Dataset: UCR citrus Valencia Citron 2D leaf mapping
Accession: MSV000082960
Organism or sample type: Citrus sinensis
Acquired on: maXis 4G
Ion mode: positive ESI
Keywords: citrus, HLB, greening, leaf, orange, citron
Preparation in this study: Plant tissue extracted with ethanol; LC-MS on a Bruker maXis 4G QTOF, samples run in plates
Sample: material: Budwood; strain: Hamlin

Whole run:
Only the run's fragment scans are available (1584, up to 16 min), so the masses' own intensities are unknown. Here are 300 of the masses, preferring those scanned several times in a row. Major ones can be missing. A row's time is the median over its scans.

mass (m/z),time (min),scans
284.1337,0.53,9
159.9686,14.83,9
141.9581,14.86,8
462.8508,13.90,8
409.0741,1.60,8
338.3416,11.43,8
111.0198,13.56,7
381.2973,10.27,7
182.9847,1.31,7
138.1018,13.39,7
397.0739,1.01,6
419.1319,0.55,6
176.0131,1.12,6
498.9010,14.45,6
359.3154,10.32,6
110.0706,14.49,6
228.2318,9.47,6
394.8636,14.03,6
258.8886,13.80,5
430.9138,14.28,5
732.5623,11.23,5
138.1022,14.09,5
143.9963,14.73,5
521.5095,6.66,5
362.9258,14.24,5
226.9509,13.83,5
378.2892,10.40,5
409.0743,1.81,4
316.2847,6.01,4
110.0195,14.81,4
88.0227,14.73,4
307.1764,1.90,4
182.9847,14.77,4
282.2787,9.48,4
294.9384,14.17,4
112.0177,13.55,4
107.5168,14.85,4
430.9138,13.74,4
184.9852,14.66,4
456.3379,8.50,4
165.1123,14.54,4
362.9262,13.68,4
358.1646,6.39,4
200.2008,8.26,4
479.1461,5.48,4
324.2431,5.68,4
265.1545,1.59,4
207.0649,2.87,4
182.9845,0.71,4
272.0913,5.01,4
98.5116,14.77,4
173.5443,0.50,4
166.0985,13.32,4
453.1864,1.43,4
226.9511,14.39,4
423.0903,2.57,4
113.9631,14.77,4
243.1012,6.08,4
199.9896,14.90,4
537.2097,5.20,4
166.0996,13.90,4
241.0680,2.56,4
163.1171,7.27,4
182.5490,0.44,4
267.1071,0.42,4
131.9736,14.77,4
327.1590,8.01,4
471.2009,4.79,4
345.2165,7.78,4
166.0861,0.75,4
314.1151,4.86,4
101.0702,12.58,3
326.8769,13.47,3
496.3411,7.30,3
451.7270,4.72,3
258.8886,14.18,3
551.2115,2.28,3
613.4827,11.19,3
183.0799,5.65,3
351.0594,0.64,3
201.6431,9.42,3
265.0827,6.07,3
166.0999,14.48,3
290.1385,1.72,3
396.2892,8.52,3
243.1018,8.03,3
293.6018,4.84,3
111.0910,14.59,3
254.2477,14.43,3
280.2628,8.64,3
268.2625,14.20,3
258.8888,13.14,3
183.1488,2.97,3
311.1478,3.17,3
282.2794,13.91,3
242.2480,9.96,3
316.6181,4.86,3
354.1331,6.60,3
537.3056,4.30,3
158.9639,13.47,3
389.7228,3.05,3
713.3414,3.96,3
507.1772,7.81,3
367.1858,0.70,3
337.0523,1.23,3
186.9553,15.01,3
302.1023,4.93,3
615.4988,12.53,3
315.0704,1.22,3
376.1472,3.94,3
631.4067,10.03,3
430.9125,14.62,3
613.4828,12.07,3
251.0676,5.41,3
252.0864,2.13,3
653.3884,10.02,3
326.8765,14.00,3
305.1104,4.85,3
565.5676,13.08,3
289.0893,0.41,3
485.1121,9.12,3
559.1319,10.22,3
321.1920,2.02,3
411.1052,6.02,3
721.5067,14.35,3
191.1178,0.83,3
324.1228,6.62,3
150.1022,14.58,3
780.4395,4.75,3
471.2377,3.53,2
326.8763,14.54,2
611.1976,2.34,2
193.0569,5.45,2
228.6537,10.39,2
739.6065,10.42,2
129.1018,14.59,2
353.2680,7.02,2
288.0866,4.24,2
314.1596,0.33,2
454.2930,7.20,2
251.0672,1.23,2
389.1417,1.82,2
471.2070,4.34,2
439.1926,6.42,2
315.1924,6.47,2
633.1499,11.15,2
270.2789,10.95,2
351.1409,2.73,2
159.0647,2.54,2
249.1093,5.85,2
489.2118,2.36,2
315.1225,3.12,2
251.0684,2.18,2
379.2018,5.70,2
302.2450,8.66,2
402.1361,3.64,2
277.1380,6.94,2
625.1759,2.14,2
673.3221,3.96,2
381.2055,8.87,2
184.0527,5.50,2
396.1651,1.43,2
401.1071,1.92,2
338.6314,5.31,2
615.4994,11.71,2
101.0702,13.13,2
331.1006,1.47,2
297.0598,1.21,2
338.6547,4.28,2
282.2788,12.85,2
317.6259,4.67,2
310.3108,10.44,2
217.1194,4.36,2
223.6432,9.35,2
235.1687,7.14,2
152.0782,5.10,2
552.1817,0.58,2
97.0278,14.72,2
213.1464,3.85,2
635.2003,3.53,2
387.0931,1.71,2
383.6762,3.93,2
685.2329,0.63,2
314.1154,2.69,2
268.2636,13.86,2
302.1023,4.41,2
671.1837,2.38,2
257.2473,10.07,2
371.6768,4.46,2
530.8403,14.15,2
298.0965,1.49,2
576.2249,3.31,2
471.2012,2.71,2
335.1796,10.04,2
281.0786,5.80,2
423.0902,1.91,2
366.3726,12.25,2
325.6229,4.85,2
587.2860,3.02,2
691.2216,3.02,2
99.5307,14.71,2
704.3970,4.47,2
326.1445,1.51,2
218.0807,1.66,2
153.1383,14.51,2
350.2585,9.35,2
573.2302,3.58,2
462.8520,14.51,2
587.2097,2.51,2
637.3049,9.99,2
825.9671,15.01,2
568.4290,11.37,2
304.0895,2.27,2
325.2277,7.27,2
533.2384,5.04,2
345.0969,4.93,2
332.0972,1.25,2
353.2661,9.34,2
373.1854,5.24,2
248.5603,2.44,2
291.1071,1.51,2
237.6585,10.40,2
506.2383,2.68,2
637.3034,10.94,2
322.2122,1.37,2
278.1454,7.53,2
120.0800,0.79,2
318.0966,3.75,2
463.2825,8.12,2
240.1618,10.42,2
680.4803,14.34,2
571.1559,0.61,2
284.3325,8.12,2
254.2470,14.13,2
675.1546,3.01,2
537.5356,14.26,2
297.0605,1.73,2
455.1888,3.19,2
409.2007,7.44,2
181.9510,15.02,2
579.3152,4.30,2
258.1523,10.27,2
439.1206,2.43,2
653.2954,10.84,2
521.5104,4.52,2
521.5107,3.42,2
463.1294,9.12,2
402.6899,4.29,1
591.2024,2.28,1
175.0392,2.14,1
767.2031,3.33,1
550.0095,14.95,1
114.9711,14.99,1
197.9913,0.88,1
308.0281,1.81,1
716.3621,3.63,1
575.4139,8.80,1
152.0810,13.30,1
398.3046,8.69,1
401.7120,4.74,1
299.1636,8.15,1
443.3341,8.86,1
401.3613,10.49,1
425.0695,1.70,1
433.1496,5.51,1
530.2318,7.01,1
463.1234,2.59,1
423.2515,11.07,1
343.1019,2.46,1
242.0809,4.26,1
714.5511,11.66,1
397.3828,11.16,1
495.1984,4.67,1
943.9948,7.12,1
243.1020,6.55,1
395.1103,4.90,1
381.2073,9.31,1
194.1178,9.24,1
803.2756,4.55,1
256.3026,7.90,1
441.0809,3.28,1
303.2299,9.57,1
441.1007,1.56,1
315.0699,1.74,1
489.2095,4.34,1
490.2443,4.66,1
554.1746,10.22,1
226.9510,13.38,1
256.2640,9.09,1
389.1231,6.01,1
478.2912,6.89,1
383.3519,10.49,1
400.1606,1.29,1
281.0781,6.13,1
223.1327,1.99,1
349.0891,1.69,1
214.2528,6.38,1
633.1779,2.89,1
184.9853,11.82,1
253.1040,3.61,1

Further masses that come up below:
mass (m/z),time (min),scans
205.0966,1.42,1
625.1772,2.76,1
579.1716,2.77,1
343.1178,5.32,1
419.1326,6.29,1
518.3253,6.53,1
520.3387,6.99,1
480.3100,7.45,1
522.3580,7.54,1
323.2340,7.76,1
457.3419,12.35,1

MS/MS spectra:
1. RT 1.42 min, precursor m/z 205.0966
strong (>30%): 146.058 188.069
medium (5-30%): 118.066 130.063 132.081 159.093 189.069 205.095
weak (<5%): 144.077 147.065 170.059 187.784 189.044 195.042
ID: [M+H]+ of C11H12N2O2, probably Tryptophan, NC(Cc1c[nH]c2ccccc12)C(=O)O. Confidence 0.82. Likely class: Indoles and derivatives.
Possible structures for C11H12N2O2 [M+H]+ (probability): 0.82 Tryptophan, NC(Cc1c[nH]c2ccccc12)C(=O)O | 0.18 not listed
Annotated peaks: 205.095 precursor | 188.069 C11H10NO2+ (loss of NH3) | 146.058 C9H8NO+ (loss of C2H5NO) | 132.081 C9H10N+ (loss of C2H3NO2) | 130.063 C9H8N+ indolylmethyl (quinolinium) | 118.066 C8H8N+ (loss of C3H5NO2)

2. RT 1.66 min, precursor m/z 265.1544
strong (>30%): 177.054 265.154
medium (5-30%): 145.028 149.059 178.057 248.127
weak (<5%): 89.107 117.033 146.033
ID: Level 2: Feruloylputrescine | C14H20N2O3 | [M+H]+ | COc1cc(C=CC(=O)NCCCCN)ccc1O. Class: Phenylpropanoids and polyketides > Cinnamic acids and derivatives.
Annotated peaks: 265.154 precursor | 248.127 C14H18NO3+ (loss of NH3) | 177.054 C10H9O3+ feruloyl acylium | 149.059 C9H9O2+ | 145.028 C9H5O2+ | 117.033 C8H5O+ | 89.107 C4H13N2+

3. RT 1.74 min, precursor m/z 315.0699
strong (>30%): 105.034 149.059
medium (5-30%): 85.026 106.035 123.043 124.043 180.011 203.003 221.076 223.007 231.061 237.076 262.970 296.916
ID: Tentatively 2-benzoyloxy-3,4,5-trihydroxyhexanedioic acid, O=C(OC(C(=O)O)C(O)C(O)C(O)C(=O)O)c1ccccc1 (C13H14O9, [M+H]+). A better scan would help confirm this. Confidence 0.59.
Possible structures for C13H14O9 [M+H]+ (probability): 0.59 2-benzoyloxy-3,4,5-trihydroxyhexanedioic acid, O=C(OC(C(=O)O)C(O)C(O)C(O)C(=O)O)c1ccccc1 | 0.41 not listed
Annotated peaks: 237.076 C12H13O5+ (loss of CH2O4) | 223.007 C6H7O9+ (loss of C7H8) | 149.059 C9H9O2+ | 123.043 C7H7O2+ | 105.034 C7H5O+

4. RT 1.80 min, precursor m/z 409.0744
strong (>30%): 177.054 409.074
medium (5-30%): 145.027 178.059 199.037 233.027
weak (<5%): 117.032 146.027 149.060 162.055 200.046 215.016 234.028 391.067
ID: [M+Na]+ of C16H18O11, probably O-Feruloylgalactaric acid, COc1cc(C=CC(=O)OC(C(=O)O)C(O)C(O)C(O)C(=O)O)ccc1O. Confidence 0.83. Likely class: Organooxygen compounds.
Possible structures for C16H18O11 [M+Na]+ (probability): 0.83 O-Feruloylgalactaric acid, COc1cc(C=CC(=O)OC(C(=O)O)C(O)C(O)C(O)C(=O)O)ccc1O | 0.17 not listed
Annotated peaks: 409.074 precursor | 177.054 C10H9O3+ feruloyl acylium | 149.060 C9H9O2+ | 145.027 C9H5O2+

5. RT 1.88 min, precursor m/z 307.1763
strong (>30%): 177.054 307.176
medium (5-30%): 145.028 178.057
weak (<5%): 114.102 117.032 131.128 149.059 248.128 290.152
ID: C15H22N4O3, seen as [M+H]+. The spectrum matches Feruloyl agmatine, COc1cc(C=CC(=O)NCCCCN=C(N)N)ccc1O (MSI level 2). (Phenylpropanoids and polyketides / Cinnamic acids and derivatives).
Annotated peaks: 307.176 precursor | 290.152 C15H20N3O3+ (loss of NH3) | 248.128 C14H18NO3+ (loss of CH5N3) | 177.054 C10H9O3+ feruloyl acylium | 149.059 C9H9O2+ | 145.028 C9H5O2+ | 131.128 C5H15N4+ | 114.102 C5H12N3+

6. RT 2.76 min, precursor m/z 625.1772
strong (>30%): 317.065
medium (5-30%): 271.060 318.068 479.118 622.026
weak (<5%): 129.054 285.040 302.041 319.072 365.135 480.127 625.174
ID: isorhamnetin-3-O-rutinoside, C28H32O16, [M+H]+, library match (level 2). SMILES COc1cc(-c2oc3cc(O)cc(O)c3c(=O)c2OC2OC(COC3OC(C)C(O)C(O)C3O)C(O)C(O)C2O)ccc1O Alternative with the same formula: Isorhamnetin 3-O-neohesperidoside (COc1cc(-c2oc3cc(O)cc(O)c3c(=O)c2OC2OC(CO)C(O)C(O)C2OC2OC(C)C(O)C(O)C2O)ccc1O). Compound class: Phenylpropanoids and polyketides / Flavonoids.
Annotated peaks: 625.174 precursor | 479.118 C22H23O12+ | 317.065 C16H13O7+ | 129.054 C6H9O3+

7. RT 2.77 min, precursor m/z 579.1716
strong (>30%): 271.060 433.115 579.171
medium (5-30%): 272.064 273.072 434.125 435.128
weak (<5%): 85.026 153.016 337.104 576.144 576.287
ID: Tentatively Isorhoifolin, CC1OC(OCC2OC(Oc3cc(O)c4c(=O)cc(-c5ccc(O)cc5)oc4c3)C(O)C(O)C2O)C(O)C(O)C1O or a related isomer (C27H30O14, [M+H]+). Confidence 0.65.
Annotated peaks: 579.171 precursor | 435.128 C21H23O10+ | 433.115 C21H21O10+ | 271.060 C15H11O5+

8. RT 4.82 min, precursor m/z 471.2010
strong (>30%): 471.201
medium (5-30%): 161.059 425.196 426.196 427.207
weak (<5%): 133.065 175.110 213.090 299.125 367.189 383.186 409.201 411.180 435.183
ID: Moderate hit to Limonin, CC1(C)OC2CC(=O)OCC23C1CC(=O)C1(C)C3CCC2(C)C(c3ccoc3)OC(=O)C3OC321; C26H30O8 as [M+H]+. The formula is firmer than the structure. (Prenol lipids).
Annotated peaks: 471.201 precursor | 427.207 C25H31O6+ (loss of CO2) | 425.196 C25H29O6+ (loss of CH2O2) | 411.180 C24H27O6+ (loss of C2H4O2) | 409.201 C25H29O5+ (loss of CH2O3) | 383.186 C23H27O5+ (loss of C3H4O3) | 367.189 C23H27O4+ | 213.090 C14H13O2+ | 161.059 C10H9O2+ | 133.065 C9H9O+

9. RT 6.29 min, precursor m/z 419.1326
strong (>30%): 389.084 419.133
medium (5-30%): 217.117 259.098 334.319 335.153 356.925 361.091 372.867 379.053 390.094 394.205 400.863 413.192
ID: Tentatively COc1ccc(-c2oc3c(OC)c(OC)c(OC)c(O)c3c(=O)c2OC)cc1OC or a related isomer (C21H22O9, [M+H]+). Confidence 0.51. Likely class: Flavonoids. A better scan would help confirm this.
Possible structures for C21H22O9 [M+H]+ (probability): 0.11 COc1ccc(-c2oc3c(OC)c(OC)c(OC)c(O)c3c(=O)c2OC)cc1OC | 0.05 Gardenin A, COc1cc(-c2cc(=O)c3c(O)c(OC)c(OC)c(OC)c3o2)cc(OC)c1OC | 0.05 Natsudaidain, COc1ccc(-c2oc3c(OC)c(OC)c(OC)c(OC)c3c(=O)c2O)cc1OC | 0.03 8-Hydroxy-3,5,7,3',4',5'-hexamethoxyflavone, COc1cc(-c2oc3c(O)c(OC)cc(OC)c3c(=O)c2OC)cc(OC)c1OC | 0.03 7-Hydroxy-3,3',4',5,6,8-hexamethoxyflavone, COc1ccc(-c2oc3c(OC)c(O)c(OC)c(OC)c3c(=O)c2OC)cc1OC | 0.73 not listed
Annotated peaks: 419.133 precursor | 389.084 C19H17O9+ (loss of C2H6) | 361.091 C18H17O8+ (loss of C3H6O)

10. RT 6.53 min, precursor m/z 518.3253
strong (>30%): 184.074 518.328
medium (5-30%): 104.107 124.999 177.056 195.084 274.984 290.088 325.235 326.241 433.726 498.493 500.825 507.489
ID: Fragments are those of a lysophosphatidylcholine. Mass fits LPC 18:3, C26H48NO7P, as [M+H]+. Double-bond position and branching are not determined.
Annotated peaks: 518.328 precursor | 325.235 C19H33O4+ | 177.056 C10H9O3+ | 124.999 C2H6O4P+ | 104.107 C5H14NO+

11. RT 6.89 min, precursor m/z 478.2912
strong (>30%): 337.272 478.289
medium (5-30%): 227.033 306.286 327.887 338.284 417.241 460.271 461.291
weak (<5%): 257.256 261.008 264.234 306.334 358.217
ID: Fragments are those of a lysophosphatidylethanolamine. Mass fits LPE 18:2, C23H44NO7P, as [M+H]+. Double-bond position and branching are not determined.
Annotated peaks: 478.289 precursor | 417.241 C21H38O6P+ (loss of C2H7NO) | 338.284 C17H41NO3P+ | 337.272 C21H37O3+

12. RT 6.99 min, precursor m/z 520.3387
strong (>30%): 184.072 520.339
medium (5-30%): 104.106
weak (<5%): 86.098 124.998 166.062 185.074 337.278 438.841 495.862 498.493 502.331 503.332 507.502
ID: [M+H]+ of LPC 18:2, C26H50NO7P (rule-based lipid annotation). The chain is known only by its carbons and double bonds.
Annotated peaks: 520.339 precursor | 502.331 C26H49NO6P+ (loss of H2O) | 184.072 C5H15NO4P+ | 166.062 C5H13NO3P+ | 124.998 C2H6O4P+ | 104.106 C5H14NO+ | 86.098 C5H12N+

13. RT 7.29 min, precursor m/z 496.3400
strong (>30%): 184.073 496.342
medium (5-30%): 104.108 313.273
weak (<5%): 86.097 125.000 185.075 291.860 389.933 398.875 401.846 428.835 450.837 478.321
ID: Fragments are those of a lysophosphatidylcholine. Mass fits LPC 16:0, C24H50NO7P, as [M+H]+.
Annotated peaks: 496.342 precursor | 313.273 C19H37O3+ | 184.073 C5H15NO4P+ | 125.000 C2H6O4P+ | 104.108 C5H14NO+ | 86.097 C5H12N+

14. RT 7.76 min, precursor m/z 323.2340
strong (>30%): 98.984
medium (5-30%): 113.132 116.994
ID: Tentatively Bis(2-ethylhexyl) phosphate, CCCCC(CC)COP(=O)(O)OCC(CC)CCCC (C16H35O4P, [M+H]+). Confidence 0.62. Likely class: Organic phosphoric acids and derivatives.
Possible structures for C16H35O4P [M+H]+ (probability): 0.62 Bis(2-ethylhexyl) phosphate, CCCCC(CC)COP(=O)(O)OCC(CC)CCCC | 0.38 not listed
Annotated peaks: 113.132 C8H17+ | 98.984 H4O4P+

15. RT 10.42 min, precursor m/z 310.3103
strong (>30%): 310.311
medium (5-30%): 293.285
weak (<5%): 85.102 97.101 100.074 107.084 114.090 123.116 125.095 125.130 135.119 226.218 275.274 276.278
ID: Probably FA 20:1 amide, C20H39NO, as [M+H]+. Confidence 0.75.
Annotated peaks: 310.311 precursor | 293.285 C20H37O+ (loss of NH3) | 275.274 C20H35+ (loss of H2O + NH3) | 125.095 C8H13O+ | 123.116 C9H15+ | 114.090 C6H12NO+ | 97.101 C7H13+ | 85.102 C6H13+

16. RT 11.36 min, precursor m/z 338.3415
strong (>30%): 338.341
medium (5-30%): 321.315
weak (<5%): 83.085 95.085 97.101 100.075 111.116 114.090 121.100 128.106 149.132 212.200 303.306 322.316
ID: [M+H]+ of FA 22:1 amide, C22H43NO; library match, given at the level the spectrum supports. (fatty acid amide).
Annotated peaks: 338.341 precursor | 321.315 C22H41O+ (loss of NH3) | 303.306 C22H39+ (loss of H2O + NH3) | 212.200 C13H26NO+ | 149.132 C11H17+ | 128.106 C7H14NO+ | 121.100 C9H13+ | 114.090 C6H12NO+ | 111.116 C8H15+ | 100.075 C5H10NO+ | 97.101 C7H13+ | 95.085 C7H11+ | 83.085 C6H11+

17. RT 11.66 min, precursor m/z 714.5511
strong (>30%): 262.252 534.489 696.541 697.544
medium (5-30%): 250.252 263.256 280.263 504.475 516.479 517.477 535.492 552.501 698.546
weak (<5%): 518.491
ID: A weak lead: HexCer 34:2;O3, C40H75NO9, [M+H]+. Confidence 0.51.
Annotated peaks: 696.541 C40H74NO8+ (loss of H2O) | 552.501 C34H66NO4+ | 534.489 C34H64NO3+ | 518.491 C34H64NO2+ | 516.479 C34H62NO2+ | 504.475 C33H62NO2+ | 280.263 C18H34NO+ | 262.252 C18H32N+ | 250.252 C17H32N+

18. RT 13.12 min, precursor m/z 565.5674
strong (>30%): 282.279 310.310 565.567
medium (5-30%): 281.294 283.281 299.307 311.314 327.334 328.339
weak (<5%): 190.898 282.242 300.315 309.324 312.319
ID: [M+H]+ of C36H72N2O2; probably N-[2-(hexadecanoylamino)ethyl]octadecanamide, CCCCCCCCCCCCCCCCCC(=O)NCCNC(=O)CCCCCCCCCCCCCCC or a near isomer. Confidence 0.72.
Annotated peaks: 565.567 precursor | 327.334 C20H43N2O+ | 310.310 C20H40NO+ | 309.324 C20H41N2+ | 299.307 C18H39N2O+ | 282.279 C18H36NO+ | 281.294 C18H37N2+

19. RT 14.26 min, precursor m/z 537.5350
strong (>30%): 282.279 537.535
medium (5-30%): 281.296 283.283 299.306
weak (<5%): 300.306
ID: Tentatively N-[2-(hexadecanoylamino)ethyl]hexadecanamide, CCCCCCCCCCCCCCCC(=O)NCCNC(=O)CCCCCCCCCCCCCCC or a related isomer (C34H68N2O2, [M+H]+). Confidence 0.68. Likely class: Fatty Acyls.
Annotated peaks: 537.535 precursor | 299.306 C18H39N2O+ | 282.279 C18H36NO+ | 281.296 C18H37N2+

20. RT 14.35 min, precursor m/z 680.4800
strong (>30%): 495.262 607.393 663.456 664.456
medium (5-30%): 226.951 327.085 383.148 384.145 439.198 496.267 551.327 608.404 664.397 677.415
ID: [M+NH4]+ of C42H63O4P, probably Tris(2,4-di-tert-butylphenyl)phosphate, CC(C)(C)c1ccc(OP(=O)(Oc2ccc(C(C)(C)C)cc2C(C)(C)C)Oc2ccc(C(C)(C)C)cc2C(C)(C)C)c(C(C)(C)C)c1. Confidence 0.81.
Possible structures for C42H63O4P [M+NH4]+ (probability): 0.81 Tris(2,4-di-tert-butylphenyl)phosphate, CC(C)(C)c1ccc(OP(=O)(Oc2ccc(C(C)(C)C)cc2C(C)(C)C)Oc2ccc(C(C)(C)C)cc2C(C)(C)C)c(C(C)(C)C)c1 | 0.19 not listed
Annotated peaks: 663.456 C42H64O4P+ (loss of NH3) | 607.393 C38H56O4P+ (loss of C4H11N) | 551.327 C34H48O4P+ | 495.262 C30H40O4P+ | 439.198 C26H32O4P+

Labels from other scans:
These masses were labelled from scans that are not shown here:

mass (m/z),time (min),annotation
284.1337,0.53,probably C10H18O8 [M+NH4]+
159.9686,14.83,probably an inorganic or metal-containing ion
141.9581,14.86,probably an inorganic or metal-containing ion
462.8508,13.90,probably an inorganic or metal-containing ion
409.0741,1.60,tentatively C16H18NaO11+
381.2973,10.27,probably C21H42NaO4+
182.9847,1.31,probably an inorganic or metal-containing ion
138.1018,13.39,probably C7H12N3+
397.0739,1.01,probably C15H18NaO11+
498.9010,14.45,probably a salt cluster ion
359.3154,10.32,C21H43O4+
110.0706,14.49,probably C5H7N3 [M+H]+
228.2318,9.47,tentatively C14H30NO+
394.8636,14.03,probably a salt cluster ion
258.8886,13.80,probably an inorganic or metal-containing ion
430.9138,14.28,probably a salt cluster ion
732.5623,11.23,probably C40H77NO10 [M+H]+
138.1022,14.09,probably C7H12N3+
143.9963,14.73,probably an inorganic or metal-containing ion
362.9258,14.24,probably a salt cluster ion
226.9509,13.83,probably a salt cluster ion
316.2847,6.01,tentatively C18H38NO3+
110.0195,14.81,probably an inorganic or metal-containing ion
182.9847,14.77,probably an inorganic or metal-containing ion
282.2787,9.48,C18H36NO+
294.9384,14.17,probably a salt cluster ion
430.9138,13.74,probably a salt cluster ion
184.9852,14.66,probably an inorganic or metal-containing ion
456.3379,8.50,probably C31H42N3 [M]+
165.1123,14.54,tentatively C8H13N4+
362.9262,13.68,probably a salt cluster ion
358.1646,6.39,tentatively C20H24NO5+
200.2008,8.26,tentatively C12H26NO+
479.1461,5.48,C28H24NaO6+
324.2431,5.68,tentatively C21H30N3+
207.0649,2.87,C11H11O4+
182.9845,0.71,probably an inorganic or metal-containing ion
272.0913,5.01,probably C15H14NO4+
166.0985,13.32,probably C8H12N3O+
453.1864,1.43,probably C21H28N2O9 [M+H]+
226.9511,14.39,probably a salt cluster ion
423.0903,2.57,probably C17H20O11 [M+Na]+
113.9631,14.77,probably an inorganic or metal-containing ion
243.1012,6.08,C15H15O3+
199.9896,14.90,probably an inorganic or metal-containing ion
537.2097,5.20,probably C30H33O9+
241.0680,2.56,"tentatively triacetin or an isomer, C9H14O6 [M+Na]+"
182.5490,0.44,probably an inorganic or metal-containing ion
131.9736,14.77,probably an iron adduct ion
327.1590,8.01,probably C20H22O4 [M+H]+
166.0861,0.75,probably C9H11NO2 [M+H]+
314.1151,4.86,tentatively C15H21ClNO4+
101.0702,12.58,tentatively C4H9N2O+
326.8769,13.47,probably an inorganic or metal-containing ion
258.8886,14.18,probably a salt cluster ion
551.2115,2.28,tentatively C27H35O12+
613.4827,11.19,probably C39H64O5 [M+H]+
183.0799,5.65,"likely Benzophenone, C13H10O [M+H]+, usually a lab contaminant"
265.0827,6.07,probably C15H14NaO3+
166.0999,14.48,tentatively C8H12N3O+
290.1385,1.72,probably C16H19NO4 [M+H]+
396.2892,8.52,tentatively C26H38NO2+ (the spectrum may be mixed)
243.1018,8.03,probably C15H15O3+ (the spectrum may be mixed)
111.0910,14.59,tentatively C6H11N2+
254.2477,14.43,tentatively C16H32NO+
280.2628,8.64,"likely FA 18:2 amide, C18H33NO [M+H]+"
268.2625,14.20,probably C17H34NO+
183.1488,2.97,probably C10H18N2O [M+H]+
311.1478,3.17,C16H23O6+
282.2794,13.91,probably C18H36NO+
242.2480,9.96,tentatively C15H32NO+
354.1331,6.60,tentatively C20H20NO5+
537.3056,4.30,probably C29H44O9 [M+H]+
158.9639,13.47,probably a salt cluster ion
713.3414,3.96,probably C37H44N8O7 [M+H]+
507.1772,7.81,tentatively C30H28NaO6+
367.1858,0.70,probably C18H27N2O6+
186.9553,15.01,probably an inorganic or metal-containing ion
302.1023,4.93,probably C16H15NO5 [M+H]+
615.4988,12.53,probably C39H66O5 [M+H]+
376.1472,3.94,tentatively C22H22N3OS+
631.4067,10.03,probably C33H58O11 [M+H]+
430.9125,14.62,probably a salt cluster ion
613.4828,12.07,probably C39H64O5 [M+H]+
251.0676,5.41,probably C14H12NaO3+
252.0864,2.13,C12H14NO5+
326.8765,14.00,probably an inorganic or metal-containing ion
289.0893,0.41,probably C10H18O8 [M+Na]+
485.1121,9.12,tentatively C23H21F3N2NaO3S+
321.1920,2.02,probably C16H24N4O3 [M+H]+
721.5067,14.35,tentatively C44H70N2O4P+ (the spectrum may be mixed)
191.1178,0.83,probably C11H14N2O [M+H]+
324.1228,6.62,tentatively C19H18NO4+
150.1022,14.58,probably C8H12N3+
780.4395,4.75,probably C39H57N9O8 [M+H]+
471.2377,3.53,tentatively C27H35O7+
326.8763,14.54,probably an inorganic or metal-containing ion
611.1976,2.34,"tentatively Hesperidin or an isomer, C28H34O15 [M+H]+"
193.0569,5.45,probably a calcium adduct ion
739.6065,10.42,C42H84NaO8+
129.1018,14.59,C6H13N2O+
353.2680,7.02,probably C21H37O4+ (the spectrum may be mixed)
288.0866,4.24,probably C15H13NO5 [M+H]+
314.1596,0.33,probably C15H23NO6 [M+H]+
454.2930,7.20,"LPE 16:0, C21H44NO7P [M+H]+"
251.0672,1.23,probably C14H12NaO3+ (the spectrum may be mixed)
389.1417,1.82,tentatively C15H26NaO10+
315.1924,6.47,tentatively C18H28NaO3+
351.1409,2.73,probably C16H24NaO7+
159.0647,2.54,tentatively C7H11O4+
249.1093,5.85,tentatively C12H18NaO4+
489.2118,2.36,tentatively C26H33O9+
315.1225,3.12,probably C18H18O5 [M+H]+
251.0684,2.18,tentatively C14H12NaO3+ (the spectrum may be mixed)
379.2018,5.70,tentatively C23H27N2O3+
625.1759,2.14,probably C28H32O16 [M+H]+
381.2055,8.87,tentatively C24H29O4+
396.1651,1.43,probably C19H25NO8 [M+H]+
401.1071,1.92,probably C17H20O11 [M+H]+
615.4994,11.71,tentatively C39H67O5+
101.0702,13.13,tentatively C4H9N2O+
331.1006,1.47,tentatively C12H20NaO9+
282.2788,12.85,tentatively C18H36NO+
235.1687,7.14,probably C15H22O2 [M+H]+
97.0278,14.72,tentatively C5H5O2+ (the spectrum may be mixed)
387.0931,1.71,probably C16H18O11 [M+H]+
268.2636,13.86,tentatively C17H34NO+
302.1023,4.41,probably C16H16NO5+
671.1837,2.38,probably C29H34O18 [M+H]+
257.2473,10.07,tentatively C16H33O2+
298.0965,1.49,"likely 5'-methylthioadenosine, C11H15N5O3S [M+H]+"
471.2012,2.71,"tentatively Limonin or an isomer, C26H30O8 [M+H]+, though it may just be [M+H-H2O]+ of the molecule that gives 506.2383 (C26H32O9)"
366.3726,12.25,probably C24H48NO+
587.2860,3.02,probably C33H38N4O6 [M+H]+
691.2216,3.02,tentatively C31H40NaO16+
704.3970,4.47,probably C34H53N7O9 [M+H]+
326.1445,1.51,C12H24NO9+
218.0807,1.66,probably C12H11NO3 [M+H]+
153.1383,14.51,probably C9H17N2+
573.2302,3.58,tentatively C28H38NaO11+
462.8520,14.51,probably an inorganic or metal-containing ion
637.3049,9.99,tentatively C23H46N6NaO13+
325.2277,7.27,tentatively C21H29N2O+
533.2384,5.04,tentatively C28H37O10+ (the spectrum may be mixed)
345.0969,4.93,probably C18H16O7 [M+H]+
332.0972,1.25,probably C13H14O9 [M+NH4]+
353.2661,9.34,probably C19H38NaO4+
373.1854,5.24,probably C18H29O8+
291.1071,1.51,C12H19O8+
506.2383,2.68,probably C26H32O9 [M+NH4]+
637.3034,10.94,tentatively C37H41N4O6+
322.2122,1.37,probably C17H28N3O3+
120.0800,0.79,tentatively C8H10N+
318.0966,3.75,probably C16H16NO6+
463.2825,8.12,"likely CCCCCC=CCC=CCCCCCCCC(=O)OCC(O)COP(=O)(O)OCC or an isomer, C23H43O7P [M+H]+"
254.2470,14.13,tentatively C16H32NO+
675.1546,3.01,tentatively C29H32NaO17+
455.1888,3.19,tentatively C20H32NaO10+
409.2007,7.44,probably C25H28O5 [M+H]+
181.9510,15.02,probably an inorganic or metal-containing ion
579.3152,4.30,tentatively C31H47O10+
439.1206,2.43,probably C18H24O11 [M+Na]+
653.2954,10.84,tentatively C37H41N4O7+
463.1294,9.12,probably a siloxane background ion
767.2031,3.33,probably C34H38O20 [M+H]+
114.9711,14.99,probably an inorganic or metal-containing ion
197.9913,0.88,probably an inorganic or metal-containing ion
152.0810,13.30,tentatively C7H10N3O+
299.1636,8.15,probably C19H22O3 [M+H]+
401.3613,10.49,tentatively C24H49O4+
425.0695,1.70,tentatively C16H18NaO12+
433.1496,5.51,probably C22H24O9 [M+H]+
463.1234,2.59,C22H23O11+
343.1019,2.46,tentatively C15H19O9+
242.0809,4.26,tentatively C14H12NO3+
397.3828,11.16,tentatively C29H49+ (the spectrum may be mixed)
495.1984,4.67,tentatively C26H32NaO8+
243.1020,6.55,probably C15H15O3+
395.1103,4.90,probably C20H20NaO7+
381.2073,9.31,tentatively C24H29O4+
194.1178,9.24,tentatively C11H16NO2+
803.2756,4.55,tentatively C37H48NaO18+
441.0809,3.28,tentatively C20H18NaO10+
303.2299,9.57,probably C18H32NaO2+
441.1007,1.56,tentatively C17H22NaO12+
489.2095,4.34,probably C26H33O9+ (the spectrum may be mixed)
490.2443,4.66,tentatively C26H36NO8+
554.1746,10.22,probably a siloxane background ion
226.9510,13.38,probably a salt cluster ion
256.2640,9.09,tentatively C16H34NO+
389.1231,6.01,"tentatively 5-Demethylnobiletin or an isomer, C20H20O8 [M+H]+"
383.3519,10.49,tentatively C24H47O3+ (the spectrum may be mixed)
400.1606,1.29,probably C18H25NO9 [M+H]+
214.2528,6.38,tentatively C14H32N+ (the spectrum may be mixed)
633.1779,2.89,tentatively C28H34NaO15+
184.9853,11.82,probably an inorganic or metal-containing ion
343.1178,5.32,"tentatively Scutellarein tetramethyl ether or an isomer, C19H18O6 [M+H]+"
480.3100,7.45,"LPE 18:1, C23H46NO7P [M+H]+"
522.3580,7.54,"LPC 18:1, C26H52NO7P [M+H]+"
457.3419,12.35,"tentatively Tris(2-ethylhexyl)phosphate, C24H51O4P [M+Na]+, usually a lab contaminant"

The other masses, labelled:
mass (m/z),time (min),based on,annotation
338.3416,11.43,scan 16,"putatively FA 22:1 amide, C22H43NO [M+H]+, usually a lab contaminant"
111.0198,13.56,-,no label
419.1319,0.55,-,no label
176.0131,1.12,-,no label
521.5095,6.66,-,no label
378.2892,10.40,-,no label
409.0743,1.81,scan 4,"likely O-Feruloylgalactaric acid, C16H18O11 [M+Na]+"
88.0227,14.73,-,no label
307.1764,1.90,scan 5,"putatively Feruloyl agmatine, C15H22N4O3 [M+H]+"
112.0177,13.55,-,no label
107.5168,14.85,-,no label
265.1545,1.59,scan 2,"putatively Feruloylputrescine, C14H20N2O3 [M+H]+"
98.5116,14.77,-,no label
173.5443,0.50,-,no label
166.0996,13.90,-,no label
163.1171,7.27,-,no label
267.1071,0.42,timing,probably [M+H]+ of the molecule that gives 289.0893 (C10H18O8)
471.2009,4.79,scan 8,"tentatively Limonin or an isomer, C26H30O8 [M+H]+"
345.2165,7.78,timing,"probably [M+Na]+ of the molecule that gives 323.2340 (tentatively Bis(2-ethylhexyl) phosphate), usually a lab contaminant"
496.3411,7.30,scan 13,"LPC 16:0, C24H50NO7P [M+H]+"
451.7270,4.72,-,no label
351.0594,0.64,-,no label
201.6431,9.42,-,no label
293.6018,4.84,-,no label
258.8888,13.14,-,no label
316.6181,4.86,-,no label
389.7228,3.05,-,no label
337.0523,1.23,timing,probably [M+Na]+ of the molecule that gives 332.0972 (C13H14O9)
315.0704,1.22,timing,probably [M+H]+ of the molecule that gives 332.0972 (C13H14O9)
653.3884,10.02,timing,probably [M+Na]+ of the molecule that gives 631.4067 (C33H58O11)
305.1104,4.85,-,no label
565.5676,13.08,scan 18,"likely N-[2-(hexadecanoylamino)ethyl]octadecanamide or an isomer, C36H72N2O2 [M+H]+, usually a lab contaminant"
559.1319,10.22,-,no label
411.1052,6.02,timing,probably [M+Na]+ of the molecule that gives 389.1231 (tentatively 5-Demethylnobiletin or an isomer)
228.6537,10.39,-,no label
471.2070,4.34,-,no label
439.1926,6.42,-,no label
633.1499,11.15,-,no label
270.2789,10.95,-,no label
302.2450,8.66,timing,probably [M+Na]+ of the molecule that gives 280.2628 (likely FA 18:2 amide)
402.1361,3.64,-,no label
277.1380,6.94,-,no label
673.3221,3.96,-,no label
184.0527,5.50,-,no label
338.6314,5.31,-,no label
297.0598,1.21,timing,probably [M+H-H2O]+ of the molecule that gives 332.0972 (C13H14O9)
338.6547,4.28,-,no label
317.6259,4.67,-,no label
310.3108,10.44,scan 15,"likely FA 20:1 amide, C20H39NO [M+H]+"
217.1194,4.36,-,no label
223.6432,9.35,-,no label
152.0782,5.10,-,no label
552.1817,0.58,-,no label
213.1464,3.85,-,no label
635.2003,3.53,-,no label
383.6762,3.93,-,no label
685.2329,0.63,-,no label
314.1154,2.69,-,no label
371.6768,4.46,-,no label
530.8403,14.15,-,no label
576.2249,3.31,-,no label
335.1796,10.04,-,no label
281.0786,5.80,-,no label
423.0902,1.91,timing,probably [M+Na]+ of the molecule that gives 401.1071 (C17H20O11)
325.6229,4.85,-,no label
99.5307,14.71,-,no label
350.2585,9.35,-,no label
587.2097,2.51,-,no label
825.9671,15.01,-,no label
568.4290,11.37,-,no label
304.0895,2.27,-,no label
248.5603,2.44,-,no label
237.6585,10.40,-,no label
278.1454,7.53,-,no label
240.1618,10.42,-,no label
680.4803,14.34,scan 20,"likely Tris(2,4-di-tert-butylphenyl)phosphate, C42H63O4P [M+NH4]+, usually a lab contaminant"
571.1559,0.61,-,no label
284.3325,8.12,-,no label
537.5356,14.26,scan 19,"tentatively N-[2-(hexadecanoylamino)ethyl]hexadecanamide or an isomer, C34H68N2O2 [M+H]+, usually a lab contaminant"
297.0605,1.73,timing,probably [M+H-H2O]+ of the molecule that gives 315.0699 (C13H14O9)
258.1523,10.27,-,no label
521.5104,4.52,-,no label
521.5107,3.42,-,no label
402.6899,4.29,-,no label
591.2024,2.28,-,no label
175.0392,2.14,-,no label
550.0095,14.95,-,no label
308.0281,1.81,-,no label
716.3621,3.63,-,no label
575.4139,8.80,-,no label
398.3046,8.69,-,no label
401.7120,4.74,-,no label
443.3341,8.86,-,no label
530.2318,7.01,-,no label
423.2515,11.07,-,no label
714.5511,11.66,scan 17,"tentatively HexCer 34:2;O3, C40H75NO9 [M+H]+"
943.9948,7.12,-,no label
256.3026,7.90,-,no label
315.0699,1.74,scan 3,"tentatively 2-benzoyloxy-3,4,5-trihydroxyhexanedioic acid, C13H14O9 [M+H]+"
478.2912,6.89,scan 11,"LPE 18:2, C23H44NO7P [M+H]+"
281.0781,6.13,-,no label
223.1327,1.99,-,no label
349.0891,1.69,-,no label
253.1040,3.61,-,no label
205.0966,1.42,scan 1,"likely Tryptophan, C11H12N2O2 [M+H]+"
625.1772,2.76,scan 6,"putatively isorhamnetin-3-O-rutinoside or an isomer, C28H32O16 [M+H]+"
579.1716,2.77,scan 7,"tentatively Isorhoifolin or an isomer, C27H30O14 [M+H]+"
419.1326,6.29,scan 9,"tentatively COc1ccc(-c2oc3c(OC)c(OC)c(OC)c(O)c3c(=O)c2OC)cc1OC or an isomer, C21H22O9 [M+H]+"
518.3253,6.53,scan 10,"LPC 18:3, C26H48NO7P [M+H]+"
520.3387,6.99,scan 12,"LPC 18:2, C26H50NO7P [M+H]+"
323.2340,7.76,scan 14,"tentatively Bis(2-ethylhexyl) phosphate, C16H35O4P [M+H]+, usually a lab contaminant"

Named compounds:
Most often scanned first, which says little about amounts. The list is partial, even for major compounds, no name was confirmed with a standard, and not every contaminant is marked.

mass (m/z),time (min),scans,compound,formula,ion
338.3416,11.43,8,"putatively FA 22:1 amide, usually a lab contaminant",C22H43NO,[M+H]+
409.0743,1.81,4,likely O-Feruloylgalactaric acid,C16H18O11,[M+Na]+
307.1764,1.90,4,putatively Feruloyl agmatine,C15H22N4O3,[M+H]+
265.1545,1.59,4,putatively Feruloylputrescine,C14H20N2O3,[M+H]+
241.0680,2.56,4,tentatively triacetin or an isomer,C9H14O6,[M+Na]+
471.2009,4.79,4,tentatively Limonin or an isomer,C26H30O8,[M+H]+
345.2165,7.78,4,"tentatively Bis(2-ethylhexyl) phosphate, usually a lab contaminant",C16H35O4P,probably [M+Na]+
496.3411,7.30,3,LPC 16:0,C24H50NO7P,[M+H]+
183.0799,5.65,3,"likely Benzophenone, usually a lab contaminant",C13H10O,[M+H]+
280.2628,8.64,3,likely FA 18:2 amide,C18H33NO,[M+H]+
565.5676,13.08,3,"likely N-[2-(hexadecanoylamino)ethyl]octadecanamide or an isomer, usually a lab contaminant",C36H72N2O2,[M+H]+
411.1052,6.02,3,tentatively 5-Demethylnobiletin or an isomer,C20H20O8,probably [M+Na]+
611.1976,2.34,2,tentatively Hesperidin or an isomer,C28H34O15,[M+H]+
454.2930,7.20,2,LPE 16:0,C21H44NO7P,[M+H]+
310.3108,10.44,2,likely FA 20:1 amide,C20H39NO,[M+H]+
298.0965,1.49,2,likely 5'-methylthioadenosine,C11H15N5O3S,[M+H]+
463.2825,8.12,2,likely CCCCCC=CCC=CCCCCCCCC(=O)OCC(O)COP(=O)(O)OCC or an isomer,C23H43O7P,[M+H]+
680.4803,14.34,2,"likely Tris(2,4-di-tert-butylphenyl)phosphate, usually a lab contaminant",C42H63O4P,[M+NH4]+
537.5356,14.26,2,"tentatively N-[2-(hexadecanoylamino)ethyl]hexadecanamide or an isomer, usually a lab contaminant",C34H68N2O2,[M+H]+
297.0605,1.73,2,"tentatively 2-benzoyloxy-3,4,5-trihydroxyhexanedioic acid",C13H14O9,probably [M+H-H2O]+
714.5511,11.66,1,tentatively HexCer 34:2;O3,C40H75NO9,[M+H]+
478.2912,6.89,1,LPE 18:2,C23H44NO7P,[M+H]+
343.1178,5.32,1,tentatively Scutellarein tetramethyl ether or an isomer,C19H18O6,[M+H]+
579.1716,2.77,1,tentatively Isorhoifolin or an isomer,C27H30O14,[M+H]+
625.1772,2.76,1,putatively isorhamnetin-3-O-rutinoside or an isomer,C28H32O16,[M+H]+
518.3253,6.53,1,LPC 18:3,C26H48NO7P,[M+H]+
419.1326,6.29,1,tentatively COc1ccc(-c2oc3c(OC)c(OC)c(OC)c(O)c3c(=O)c2OC)cc1OC or an isomer,C21H22O9,[M+H]+
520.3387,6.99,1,LPC 18:2,C26H50NO7P,[M+H]+
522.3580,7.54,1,LPC 18:1,C26H52NO7P,[M+H]+
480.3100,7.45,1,LPE 18:1,C23H46NO7P,[M+H]+
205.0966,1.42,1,likely Tryptophan,C11H12N2O2,[M+H]+
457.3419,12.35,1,"tentatively Tris(2-ethylhexyl)phosphate, usually a lab contaminant",C24H51O4P,[M+Na]+